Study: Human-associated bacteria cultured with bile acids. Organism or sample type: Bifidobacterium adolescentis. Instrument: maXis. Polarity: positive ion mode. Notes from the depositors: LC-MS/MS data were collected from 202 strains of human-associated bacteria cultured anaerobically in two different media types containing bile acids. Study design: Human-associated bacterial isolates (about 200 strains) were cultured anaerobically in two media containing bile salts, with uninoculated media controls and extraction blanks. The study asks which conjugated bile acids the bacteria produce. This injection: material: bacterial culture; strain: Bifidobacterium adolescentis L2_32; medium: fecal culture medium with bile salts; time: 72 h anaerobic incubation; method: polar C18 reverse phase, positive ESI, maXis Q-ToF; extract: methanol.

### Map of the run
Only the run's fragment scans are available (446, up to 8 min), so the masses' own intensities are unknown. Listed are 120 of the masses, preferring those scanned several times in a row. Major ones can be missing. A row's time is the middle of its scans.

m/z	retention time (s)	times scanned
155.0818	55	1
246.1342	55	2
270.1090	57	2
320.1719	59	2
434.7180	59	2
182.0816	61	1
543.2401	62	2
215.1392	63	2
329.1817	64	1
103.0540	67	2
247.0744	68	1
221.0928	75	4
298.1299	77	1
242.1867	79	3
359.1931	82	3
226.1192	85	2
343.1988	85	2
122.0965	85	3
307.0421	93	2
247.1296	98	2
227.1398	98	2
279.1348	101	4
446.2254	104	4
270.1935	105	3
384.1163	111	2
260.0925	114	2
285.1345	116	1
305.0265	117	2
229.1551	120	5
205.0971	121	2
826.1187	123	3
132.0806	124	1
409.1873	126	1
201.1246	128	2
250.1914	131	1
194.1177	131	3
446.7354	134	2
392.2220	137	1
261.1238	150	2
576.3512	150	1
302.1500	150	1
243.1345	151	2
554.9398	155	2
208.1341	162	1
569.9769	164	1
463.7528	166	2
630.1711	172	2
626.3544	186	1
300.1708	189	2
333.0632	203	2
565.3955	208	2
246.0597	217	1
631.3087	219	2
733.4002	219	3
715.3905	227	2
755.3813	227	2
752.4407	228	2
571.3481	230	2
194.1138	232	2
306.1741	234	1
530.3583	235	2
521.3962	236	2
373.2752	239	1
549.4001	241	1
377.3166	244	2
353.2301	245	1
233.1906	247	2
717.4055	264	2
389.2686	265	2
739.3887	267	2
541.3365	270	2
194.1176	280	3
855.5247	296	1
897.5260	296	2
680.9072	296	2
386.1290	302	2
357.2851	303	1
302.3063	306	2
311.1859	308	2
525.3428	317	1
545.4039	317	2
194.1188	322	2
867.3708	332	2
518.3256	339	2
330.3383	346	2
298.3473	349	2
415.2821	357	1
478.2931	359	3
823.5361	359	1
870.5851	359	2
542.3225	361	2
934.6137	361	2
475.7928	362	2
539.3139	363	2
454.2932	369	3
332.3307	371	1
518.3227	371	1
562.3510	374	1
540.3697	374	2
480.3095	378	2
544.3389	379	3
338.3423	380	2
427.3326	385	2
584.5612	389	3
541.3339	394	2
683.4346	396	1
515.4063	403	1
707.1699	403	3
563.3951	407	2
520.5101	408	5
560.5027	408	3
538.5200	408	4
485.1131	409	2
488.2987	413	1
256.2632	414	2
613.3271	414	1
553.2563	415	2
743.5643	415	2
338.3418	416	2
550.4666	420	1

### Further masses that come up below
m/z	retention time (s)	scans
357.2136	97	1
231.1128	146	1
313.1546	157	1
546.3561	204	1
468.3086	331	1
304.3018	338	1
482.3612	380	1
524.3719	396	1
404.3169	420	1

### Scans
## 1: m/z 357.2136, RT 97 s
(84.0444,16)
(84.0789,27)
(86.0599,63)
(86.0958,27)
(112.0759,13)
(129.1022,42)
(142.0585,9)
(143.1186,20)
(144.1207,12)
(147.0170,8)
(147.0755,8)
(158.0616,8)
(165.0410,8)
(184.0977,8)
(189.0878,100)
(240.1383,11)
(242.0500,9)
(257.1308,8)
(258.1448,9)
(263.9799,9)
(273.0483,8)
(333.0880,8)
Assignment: [M+H]+ of C16H28N4O5; a weak lead is Ile-Pro-Gln, CCC(C)C(N)C(=O)N1CCCC1C(=O)NC(CCC(N)=O)C(=O)O or something close to it. A better scan would help confirm this.
Possible structures for C16H28N4O5 [M+H]+ (probability): Ile-Pro-Gln, CCC(C)C(N)C(=O)N1CCCC1C(=O)NC(CCC(N)=O)C(=O)O: 0.31; Leu-Pro-Gln, CC(C)CC(N)C(=O)N1CCCC1C(=O)NC(CCC(N)=O)C(=O)O: 0.16; other: 0.53

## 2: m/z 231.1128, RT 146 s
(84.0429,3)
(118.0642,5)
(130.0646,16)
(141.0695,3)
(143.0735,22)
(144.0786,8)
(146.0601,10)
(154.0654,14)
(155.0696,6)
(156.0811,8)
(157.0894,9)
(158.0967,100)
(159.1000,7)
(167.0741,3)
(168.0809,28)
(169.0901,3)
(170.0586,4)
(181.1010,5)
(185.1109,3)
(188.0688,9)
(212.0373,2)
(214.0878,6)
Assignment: Fragment formulas: 168.0809 C12H10N+, 158.0967 C11H12N+, 154.0654 C11H8N+, 130.0646 C9H8N+. Tetrahydroharman-3-carboxylic acid, C13H14N2O2, [M+H]+, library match (level 2). SMILES CC1NC(C(=O)O)Cc2c1[nH]c1ccccc21

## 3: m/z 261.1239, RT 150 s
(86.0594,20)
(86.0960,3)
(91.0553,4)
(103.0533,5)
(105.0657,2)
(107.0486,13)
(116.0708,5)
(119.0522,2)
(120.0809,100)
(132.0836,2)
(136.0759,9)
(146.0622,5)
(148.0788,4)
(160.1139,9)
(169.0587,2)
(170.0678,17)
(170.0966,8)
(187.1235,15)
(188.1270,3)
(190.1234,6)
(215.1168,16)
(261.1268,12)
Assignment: Peaks explained: 187.1235 C12H15N2+, 170.0966 C12H12N+, 120.0809 C8H10N+, 86.0594 C4H8NO+. Tentative: cyclo(-L-Phe-D-6-Hyp) (C14H16N2O3, [M+H]+), C1CCN2C(=O)C(Cc3ccccc3)NC(=O)C12O, or a close isomer.

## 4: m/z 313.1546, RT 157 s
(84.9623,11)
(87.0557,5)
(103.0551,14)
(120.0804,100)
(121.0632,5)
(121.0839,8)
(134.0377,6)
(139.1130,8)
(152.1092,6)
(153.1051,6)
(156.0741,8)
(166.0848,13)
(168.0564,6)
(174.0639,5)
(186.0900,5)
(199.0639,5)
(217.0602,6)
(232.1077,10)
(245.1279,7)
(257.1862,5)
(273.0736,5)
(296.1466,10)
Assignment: Assigned ions: 245.1279 C14H17N2O2+, 120.0804 C8H10N+, 103.0551 C8H7+. [M+H]+ of C18H20N2O3; a weak lead is Phe-Phe, NC(Cc1ccccc1)C(=O)NC(Cc1ccccc1)C(=O)O or something close to it. Likely class: Carboxylic acids and derivatives.

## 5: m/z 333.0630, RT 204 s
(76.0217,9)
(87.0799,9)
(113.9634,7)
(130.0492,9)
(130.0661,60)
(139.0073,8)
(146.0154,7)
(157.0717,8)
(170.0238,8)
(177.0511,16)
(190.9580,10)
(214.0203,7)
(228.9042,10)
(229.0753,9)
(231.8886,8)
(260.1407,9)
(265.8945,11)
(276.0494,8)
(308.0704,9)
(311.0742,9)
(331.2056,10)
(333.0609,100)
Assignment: Likely Sulfadimethoxine, COc1cc(NS(=O)(=O)c2ccc(N)cc2)nc(OC)n1 or a close isomer (C12H14N4O4S, [M+Na]+). Another ion of the same compound would help confirm this.

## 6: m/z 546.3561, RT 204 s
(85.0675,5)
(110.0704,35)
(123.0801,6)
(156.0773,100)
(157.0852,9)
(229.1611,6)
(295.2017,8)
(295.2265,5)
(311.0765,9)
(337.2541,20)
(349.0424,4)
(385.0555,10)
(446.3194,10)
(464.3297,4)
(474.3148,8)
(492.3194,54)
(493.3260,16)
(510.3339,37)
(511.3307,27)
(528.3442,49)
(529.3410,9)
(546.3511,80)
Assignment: The precursor loses H2O (water) to 528.3442. Formula C30H47N3O6, ion [M+H]+. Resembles His-CA (CC(CCC(=O)NC(Cc1c[nH]cn1)C(=O)O)C1CCC2C3C(O)CC4CC(O)CCC4(C)C3CC(O)C12C) but not peak for peak; possibly an isomer.

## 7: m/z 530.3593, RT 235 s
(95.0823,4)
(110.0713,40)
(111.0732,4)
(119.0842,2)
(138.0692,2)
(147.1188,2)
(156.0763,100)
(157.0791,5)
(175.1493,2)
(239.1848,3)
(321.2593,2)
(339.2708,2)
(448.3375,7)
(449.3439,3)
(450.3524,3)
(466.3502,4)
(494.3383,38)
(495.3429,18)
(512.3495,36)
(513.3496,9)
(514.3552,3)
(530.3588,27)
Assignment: Mass differences fit H2O to 512.3495, 2 H2O to 494.3383. Assigned product ions: 156.0763 C6H10N3O2+, 110.0713 C5H8N3+. Likely His-DCA, CC(CCC(=O)NC(Cc1cnc[nH]1)C(=O)O)C1CCC2C3CCC4CC(O)CCC4(C)C3CC(O)C12C or a close isomer (C30H47N3O5, [M+H]+).

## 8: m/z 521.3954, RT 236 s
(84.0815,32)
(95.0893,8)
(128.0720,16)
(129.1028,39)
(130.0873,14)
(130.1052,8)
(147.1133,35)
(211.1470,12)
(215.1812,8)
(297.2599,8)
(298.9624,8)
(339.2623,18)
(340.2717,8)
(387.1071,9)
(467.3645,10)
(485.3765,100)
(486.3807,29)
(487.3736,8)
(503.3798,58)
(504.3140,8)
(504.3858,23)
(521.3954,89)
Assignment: Peaks explained: 485.3765 C30H49N2O3+, 147.1133 C6H15N2O2+, 129.1028 C6H13N2O+, 84.0815 C5H10N+. [M+H]+ of C30H52N2O5: Lys-DCA, CC(CCC(=O)NC(CCCCN)C(=O)O)C1CCC2C3CCC4CC(O)CCC4(C)C3CC(O)C12C, or an isomer much like it. Likely class: Steroids and steroid derivatives.
Possible structures for C30H52N2O5 [M+H]+ (probability): Lys-DCA, CC(CCC(=O)NC(CCCCN)C(=O)O)C1CCC2C3CCC4CC(O)CCC4(C)C3CC(O)C12C: 0.14; CC(CCC(=O)NCCCCC(N)C(=O)O)C1CCC2C3CCC4CC(O)CCC4(C)C3CC(O)C12C: 0.03; other: 0.83

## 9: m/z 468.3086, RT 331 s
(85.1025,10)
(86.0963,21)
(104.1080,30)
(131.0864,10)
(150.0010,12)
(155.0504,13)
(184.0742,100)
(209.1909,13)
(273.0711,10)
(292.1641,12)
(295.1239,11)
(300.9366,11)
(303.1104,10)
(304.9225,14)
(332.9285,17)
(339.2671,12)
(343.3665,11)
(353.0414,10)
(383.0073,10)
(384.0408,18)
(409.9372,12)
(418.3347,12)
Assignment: Assigned product ions: 184.0742 C5H15NO4P+, 104.1080 C5H14NO+. Level 3: LPC 14:0 | C22H46NO7P | [M+H]+. Branching and the place of the chain on the backbone are not determined.

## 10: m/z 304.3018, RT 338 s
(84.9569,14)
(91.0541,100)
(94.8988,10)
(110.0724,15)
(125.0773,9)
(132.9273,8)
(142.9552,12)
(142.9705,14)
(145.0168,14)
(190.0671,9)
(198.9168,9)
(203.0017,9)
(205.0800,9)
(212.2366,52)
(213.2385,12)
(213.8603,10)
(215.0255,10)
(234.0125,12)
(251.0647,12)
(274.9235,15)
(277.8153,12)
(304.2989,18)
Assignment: Likely Benzododecinium, CCCCCCCCCCCC[N+](C)(C)Cc1ccccc1 or a close isomer (C21H38N, [M]+). Likely class: Benzene and substituted derivatives. A better scan would help confirm this.

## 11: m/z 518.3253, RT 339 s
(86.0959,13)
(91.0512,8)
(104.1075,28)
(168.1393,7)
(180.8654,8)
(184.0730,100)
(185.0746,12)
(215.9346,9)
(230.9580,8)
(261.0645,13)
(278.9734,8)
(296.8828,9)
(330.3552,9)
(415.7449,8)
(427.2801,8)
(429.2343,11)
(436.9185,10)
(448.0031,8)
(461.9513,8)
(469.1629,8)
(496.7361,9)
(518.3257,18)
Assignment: Fragments: 427.2801 C20H44O7P+, 184.0730 C5H15NO4P+, 104.1075 C5H14NO+, 86.0959 C5H12N+. Level 3: LPC 18:3 | C26H48NO7P | [M+H]+.

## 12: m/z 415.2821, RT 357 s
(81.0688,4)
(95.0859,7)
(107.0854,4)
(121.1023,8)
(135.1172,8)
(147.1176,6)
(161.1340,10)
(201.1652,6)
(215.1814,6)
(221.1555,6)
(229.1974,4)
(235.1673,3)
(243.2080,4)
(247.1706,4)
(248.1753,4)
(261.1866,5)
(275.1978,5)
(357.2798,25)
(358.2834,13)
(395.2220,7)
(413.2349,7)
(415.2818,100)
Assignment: Assigned product ions: 357.2798 C24H37O2+, 135.1172 C10H15+, 121.1023 C9H13+. Likely Deoxycholic acid, CC(CCC(=O)O)C1CCC2C3CCC4CC(O)CCC4(C)C3CC(O)C12C or a close isomer (C24H40O4, [M+Na]+).
Possible structures for C24H40O4 [M+Na]+ (probability): Deoxycholic acid, CC(CCC(=O)O)C1CCC2C3CCC4CC(O)CCC4(C)C3CC(O)C12C: 0.18; CC(CCC(=O)O)C1CCC2C1C(C)CC1C2C(O)CC2CC(O)CCC21C: 0.09; CC(CCC(=O)O)C1CC(O)C2C3CCC4CC(O)CCC4(C)C3CCC12C: 0.07; CC(CCC(=O)O)C1CCC2C3CCC4CC(O)CCC4(C)C3C(O)CC12C: 0.06; 1beta,3alpha-Dihydroxy-5beta-cholan-24-oic Acid, CC(CCC(=O)O)C1CCC2C3CCC4CC(O)CC(O)C4(C)C3CCC12C: 0.04; other: 0.56

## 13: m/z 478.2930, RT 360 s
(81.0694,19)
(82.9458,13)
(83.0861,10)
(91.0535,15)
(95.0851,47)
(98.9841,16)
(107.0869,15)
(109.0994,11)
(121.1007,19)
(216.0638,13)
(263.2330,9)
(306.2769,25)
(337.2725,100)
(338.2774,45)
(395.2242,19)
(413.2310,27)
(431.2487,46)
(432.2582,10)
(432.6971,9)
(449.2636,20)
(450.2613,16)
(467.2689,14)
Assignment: Fragments are those of a lysophosphatidylethanolamine. Mass fits LPE 18:2, C23H44NO7P, as [M+H]+. Double-bond position and branching are not determined.

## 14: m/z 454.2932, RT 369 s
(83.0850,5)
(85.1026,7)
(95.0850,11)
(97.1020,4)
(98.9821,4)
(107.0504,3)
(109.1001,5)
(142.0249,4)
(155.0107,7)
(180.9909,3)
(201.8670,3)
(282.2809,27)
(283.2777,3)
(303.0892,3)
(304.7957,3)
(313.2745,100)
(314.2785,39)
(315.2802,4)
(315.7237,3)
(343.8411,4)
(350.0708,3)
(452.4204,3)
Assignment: Fragment formulas: 313.2745 C19H37O3+, 282.2809 C18H36NO+, 95.0850 C7H11+. Lipid: LPE 16:0 (C21H44NO7P, [M+H]+). The spectrum gives chain length, not branching or attachment site.

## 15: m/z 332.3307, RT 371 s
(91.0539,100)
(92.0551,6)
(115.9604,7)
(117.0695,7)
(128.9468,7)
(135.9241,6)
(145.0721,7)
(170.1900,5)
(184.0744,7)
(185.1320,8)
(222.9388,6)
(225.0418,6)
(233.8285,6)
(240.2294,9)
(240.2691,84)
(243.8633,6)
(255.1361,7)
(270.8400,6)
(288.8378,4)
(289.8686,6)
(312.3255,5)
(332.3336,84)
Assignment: [M]+ of C23H42N: Benzyl-dimethyl-tetradecylammonium, CCCCCCCCCCCCCC[N+](C)(C)Cc1ccccc1, or an isomer much like it.
Possible structures (probability): Benzyl-dimethyl-tetradecylammonium, CCCCCCCCCCCCCC[N+](C)(C)Cc1ccccc1 as [M]+: 0.33; Piptamine(antibiotic), CCCCCCCCCCCCCCCN(C)Cc1ccccc1 as [M+H]+: 0.05; N-benzylhexadecan-1-amine, CCCCCCCCCCCCCCCCNCc1ccccc1 as [M+H]+: 0.03; other: 0.59

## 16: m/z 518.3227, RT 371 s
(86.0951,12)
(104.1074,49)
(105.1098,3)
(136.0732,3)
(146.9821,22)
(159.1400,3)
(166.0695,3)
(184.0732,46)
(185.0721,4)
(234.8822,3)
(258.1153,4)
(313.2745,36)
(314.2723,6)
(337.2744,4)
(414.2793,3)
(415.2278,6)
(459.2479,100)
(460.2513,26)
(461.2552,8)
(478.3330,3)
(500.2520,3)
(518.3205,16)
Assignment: Losses: C3H9N (trimethylamine) to 459.2479. Marker ions: 104.1074 choline. C24H50NO7P, [M+Na]+: LPC 16:0 or an isomer (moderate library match).

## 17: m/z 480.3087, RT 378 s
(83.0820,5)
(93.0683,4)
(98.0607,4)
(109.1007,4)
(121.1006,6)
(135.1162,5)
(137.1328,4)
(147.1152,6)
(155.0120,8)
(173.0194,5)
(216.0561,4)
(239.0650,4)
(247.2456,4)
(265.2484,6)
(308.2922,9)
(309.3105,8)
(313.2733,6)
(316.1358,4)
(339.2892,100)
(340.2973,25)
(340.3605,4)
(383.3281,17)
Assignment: Assigned product ions: 339.2892 C21H39O3+, 121.1006 C9H13+. Level 3: LPE 18:1 | C23H46NO7P | [M+H]+.

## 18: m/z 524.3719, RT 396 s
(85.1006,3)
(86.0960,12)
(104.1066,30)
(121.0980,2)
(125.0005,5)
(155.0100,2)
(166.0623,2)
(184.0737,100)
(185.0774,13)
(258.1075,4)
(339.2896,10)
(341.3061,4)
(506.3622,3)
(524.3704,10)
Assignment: Assigned ions: 339.2896 C21H39O3+, 184.0737 C5H15NO4P+, 104.1066 C5H14NO+, 86.0960 C5H12N+. LPC 18:0, C26H54NO7P, [M+H]+; lysophosphatidylcholine by its class-specific fragments. The spectrum gives chain length, not branching or attachment site.

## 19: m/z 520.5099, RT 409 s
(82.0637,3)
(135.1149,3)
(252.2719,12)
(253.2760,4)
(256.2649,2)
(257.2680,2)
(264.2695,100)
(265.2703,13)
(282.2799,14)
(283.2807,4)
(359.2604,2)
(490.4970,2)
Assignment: Assigned product ions: 282.2799 C18H36NO+, 264.2695 C18H34N+. Fragments are those of a ceramide. Mass fits Cer 18:1;O2/16:0, C34H67NO3, as [M+H-H2O]+.

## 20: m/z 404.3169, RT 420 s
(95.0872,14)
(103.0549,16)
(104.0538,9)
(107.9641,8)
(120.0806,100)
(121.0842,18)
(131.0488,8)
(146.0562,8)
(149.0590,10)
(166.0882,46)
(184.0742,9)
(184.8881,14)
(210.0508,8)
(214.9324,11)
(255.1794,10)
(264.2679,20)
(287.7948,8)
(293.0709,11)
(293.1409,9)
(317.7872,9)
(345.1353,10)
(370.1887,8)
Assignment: Fragment formulas: 264.2679 C18H34N+, 149.0590 C9H9O2+, 131.0488 C9H7O+, 120.0806 C8H10N+, 103.0549 C8H7+. Likely Phe-C16:0, CCCCCCCCCCCCCCCC(=O)NC(Cc1ccccc1)C(=O)O or a close isomer (C25H41NO3, [M+H]+).
Possible structures for C25H41NO3 [M+H]+ (probability): Phe-C16:0, CCCCCCCCCCCCCCCC(=O)NC(Cc1ccccc1)C(=O)O: 0.45; other: 0.55

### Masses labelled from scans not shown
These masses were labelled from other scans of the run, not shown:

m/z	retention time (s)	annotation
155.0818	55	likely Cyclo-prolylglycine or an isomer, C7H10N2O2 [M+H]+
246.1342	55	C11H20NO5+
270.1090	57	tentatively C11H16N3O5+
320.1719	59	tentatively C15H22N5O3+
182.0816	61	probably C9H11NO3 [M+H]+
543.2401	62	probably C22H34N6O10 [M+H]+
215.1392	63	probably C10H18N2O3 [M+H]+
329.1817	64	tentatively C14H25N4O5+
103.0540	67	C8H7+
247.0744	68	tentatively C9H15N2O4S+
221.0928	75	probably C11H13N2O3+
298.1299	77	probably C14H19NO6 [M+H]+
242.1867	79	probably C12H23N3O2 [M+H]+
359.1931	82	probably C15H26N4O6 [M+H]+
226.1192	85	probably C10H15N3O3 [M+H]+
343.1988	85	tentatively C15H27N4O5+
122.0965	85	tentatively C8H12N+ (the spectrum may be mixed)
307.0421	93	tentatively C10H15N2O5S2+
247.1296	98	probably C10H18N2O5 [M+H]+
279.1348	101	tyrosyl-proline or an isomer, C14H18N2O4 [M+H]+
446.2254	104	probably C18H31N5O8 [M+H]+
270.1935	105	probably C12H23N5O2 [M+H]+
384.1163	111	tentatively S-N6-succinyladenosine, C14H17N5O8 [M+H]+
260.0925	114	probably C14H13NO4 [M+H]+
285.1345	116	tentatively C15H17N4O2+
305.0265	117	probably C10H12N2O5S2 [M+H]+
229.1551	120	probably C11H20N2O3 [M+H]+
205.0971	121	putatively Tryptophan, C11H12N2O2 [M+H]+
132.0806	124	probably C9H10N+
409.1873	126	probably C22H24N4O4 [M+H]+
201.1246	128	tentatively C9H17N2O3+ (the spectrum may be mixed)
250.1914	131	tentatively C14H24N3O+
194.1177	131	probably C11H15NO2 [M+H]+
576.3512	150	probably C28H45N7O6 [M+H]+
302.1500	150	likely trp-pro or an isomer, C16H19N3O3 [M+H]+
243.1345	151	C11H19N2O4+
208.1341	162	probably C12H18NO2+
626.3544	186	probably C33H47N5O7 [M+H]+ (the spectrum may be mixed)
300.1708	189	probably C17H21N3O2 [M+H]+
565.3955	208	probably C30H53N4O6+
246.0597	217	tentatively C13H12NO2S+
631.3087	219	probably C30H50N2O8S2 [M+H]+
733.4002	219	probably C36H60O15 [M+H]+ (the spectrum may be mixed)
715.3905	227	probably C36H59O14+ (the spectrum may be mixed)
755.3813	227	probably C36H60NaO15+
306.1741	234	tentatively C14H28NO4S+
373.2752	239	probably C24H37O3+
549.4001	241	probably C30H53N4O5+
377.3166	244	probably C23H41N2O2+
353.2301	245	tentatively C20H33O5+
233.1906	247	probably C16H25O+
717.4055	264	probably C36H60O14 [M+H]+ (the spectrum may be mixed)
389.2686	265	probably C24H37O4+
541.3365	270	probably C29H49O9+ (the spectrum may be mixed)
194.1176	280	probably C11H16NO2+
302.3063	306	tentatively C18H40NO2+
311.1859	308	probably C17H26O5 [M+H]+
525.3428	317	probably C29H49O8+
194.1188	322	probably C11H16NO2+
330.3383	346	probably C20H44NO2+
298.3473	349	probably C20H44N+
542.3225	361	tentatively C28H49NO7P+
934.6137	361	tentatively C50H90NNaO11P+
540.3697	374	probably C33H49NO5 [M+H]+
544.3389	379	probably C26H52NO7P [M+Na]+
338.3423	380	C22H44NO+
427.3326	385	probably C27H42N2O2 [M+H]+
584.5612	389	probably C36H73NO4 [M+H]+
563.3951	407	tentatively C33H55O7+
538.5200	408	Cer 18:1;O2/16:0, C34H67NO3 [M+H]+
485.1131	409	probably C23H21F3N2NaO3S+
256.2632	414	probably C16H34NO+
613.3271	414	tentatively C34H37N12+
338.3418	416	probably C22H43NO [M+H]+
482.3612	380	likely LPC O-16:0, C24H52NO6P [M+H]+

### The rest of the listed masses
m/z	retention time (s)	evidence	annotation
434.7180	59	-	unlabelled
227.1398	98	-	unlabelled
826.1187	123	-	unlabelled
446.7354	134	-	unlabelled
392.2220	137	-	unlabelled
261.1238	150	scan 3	tentatively cyclo(-L-Phe-D-6-Hyp) or an isomer, C14H16N2O3 [M+H]+
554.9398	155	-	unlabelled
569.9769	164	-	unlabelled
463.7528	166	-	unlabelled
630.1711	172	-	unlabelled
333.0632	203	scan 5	likely Sulfadimethoxine or an isomer, C12H14N4O4S [M+Na]+, often an added standard
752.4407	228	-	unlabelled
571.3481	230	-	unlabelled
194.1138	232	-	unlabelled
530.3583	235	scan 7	likely His-DCA or an isomer, C30H47N3O5 [M+H]+
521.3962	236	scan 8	Lys-DCA or an isomer, C30H52N2O5 [M+H]+
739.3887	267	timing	probably [M+Na]+ of the molecule that gives 717.4055 (C36H60O14)
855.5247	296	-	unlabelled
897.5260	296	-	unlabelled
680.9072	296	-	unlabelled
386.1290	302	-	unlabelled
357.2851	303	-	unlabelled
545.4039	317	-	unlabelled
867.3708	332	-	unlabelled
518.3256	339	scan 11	LPC 18:3, C26H48NO7P [M+H]+
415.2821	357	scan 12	likely Deoxycholic acid or an isomer, C24H40O4 [M+Na]+
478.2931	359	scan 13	LPE 18:2, C23H44NO7P [M+H]+
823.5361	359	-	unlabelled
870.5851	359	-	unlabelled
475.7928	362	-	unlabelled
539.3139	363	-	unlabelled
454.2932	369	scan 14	LPE 16:0, C21H44NO7P [M+H]+
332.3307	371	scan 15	Benzyl-dimethyl-tetradecylammonium or an isomer, C23H42N [M]+, usually a lab contaminant
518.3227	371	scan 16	tentatively LPC 16:0 or an isomer, C24H50NO7P [M+Na]+
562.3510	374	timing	probably [M+Na]+ of the molecule that gives 540.3697 (C33H49NO5)
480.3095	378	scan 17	LPE 18:1, C23H46NO7P [M+H]+
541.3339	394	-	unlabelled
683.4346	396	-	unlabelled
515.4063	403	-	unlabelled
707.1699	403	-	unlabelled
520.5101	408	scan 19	Cer 18:1;O2/16:0, C34H67NO3 [M+H-H2O]+
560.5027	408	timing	probably [M+Na]+ of the molecule that gives 538.5200 (Cer 18:1;O2/16:0)
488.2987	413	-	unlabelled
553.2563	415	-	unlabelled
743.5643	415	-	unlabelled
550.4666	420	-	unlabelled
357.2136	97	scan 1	tentatively Ile-Pro-Gln or an isomer, C16H28N4O5 [M+H]+
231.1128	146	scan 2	putatively Tetrahydroharman-3-carboxylic acid, C13H14N2O2 [M+H]+
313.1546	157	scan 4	tentatively Phe-Phe or an isomer, C18H20N2O3 [M+H]+
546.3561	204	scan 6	tentatively His-CA or an isomer, C30H47N3O6 [M+H]+
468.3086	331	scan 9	LPC 14:0, C22H46NO7P [M+H]+
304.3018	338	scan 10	likely Benzododecinium or an isomer, C21H38N [M]+, usually a lab contaminant
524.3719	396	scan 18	LPC 18:0, C26H54NO7P [M+H]+
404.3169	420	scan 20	likely Phe-C16:0 or an isomer, C25H41NO3 [M+H]+

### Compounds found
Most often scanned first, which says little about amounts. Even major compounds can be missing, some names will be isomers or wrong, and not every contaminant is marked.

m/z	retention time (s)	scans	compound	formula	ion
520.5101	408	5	Cer 18:1;O2/16:0	C34H67NO3	[M+H-H2O]+
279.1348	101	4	tyrosyl-proline or an isomer	C14H18N2O4	[M+H]+
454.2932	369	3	LPE 16:0	C21H44NO7P	[M+H]+
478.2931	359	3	LPE 18:2	C23H44NO7P	[M+H]+
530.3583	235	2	likely His-DCA or an isomer	C30H47N3O5	[M+H]+
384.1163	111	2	tentatively S-N6-succinyladenosine	C14H17N5O8	[M+H]+
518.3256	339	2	LPC 18:3	C26H48NO7P	[M+H]+
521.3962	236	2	Lys-DCA or an isomer	C30H52N2O5	[M+H]+
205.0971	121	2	putatively Tryptophan	C11H12N2O2	[M+H]+
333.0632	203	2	likely Sulfadimethoxine or an isomer, often an added standard	C12H14N4O4S	[M+Na]+
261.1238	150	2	tentatively cyclo(-L-Phe-D-6-Hyp) or an isomer	C14H16N2O3	[M+H]+
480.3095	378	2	LPE 18:1	C23H46NO7P	[M+H]+
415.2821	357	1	likely Deoxycholic acid or an isomer	C24H40O4	[M+Na]+
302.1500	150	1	likely trp-pro or an isomer	C16H19N3O3	[M+H]+
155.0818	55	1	likely Cyclo-prolylglycine or an isomer	C7H10N2O2	[M+H]+
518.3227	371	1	tentatively LPC 16:0 or an isomer	C24H50NO7P	[M+Na]+
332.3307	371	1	Benzyl-dimethyl-tetradecylammonium or an isomer, usually a lab contaminant	C23H42N	[M]+
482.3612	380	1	likely LPC O-16:0	C24H52NO6P	[M+H]+
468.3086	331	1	LPC 14:0	C22H46NO7P	[M+H]+
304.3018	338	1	likely Benzododecinium or an isomer, usually a lab contaminant	C21H38N	[M]+
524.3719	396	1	LPC 18:0	C26H54NO7P	[M+H]+
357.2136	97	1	tentatively Ile-Pro-Gln or an isomer	C16H28N4O5	[M+H]+
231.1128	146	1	putatively Tetrahydroharman-3-carboxylic acid	C13H14N2O2	[M+H]+
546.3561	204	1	tentatively His-CA or an isomer	C30H47N3O6	[M+H]+
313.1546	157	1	tentatively Phe-Phe or an isomer	C18H20N2O3	[M+H]+
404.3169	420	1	likely Phe-C16:0 or an isomer	C25H41NO3	[M+H]+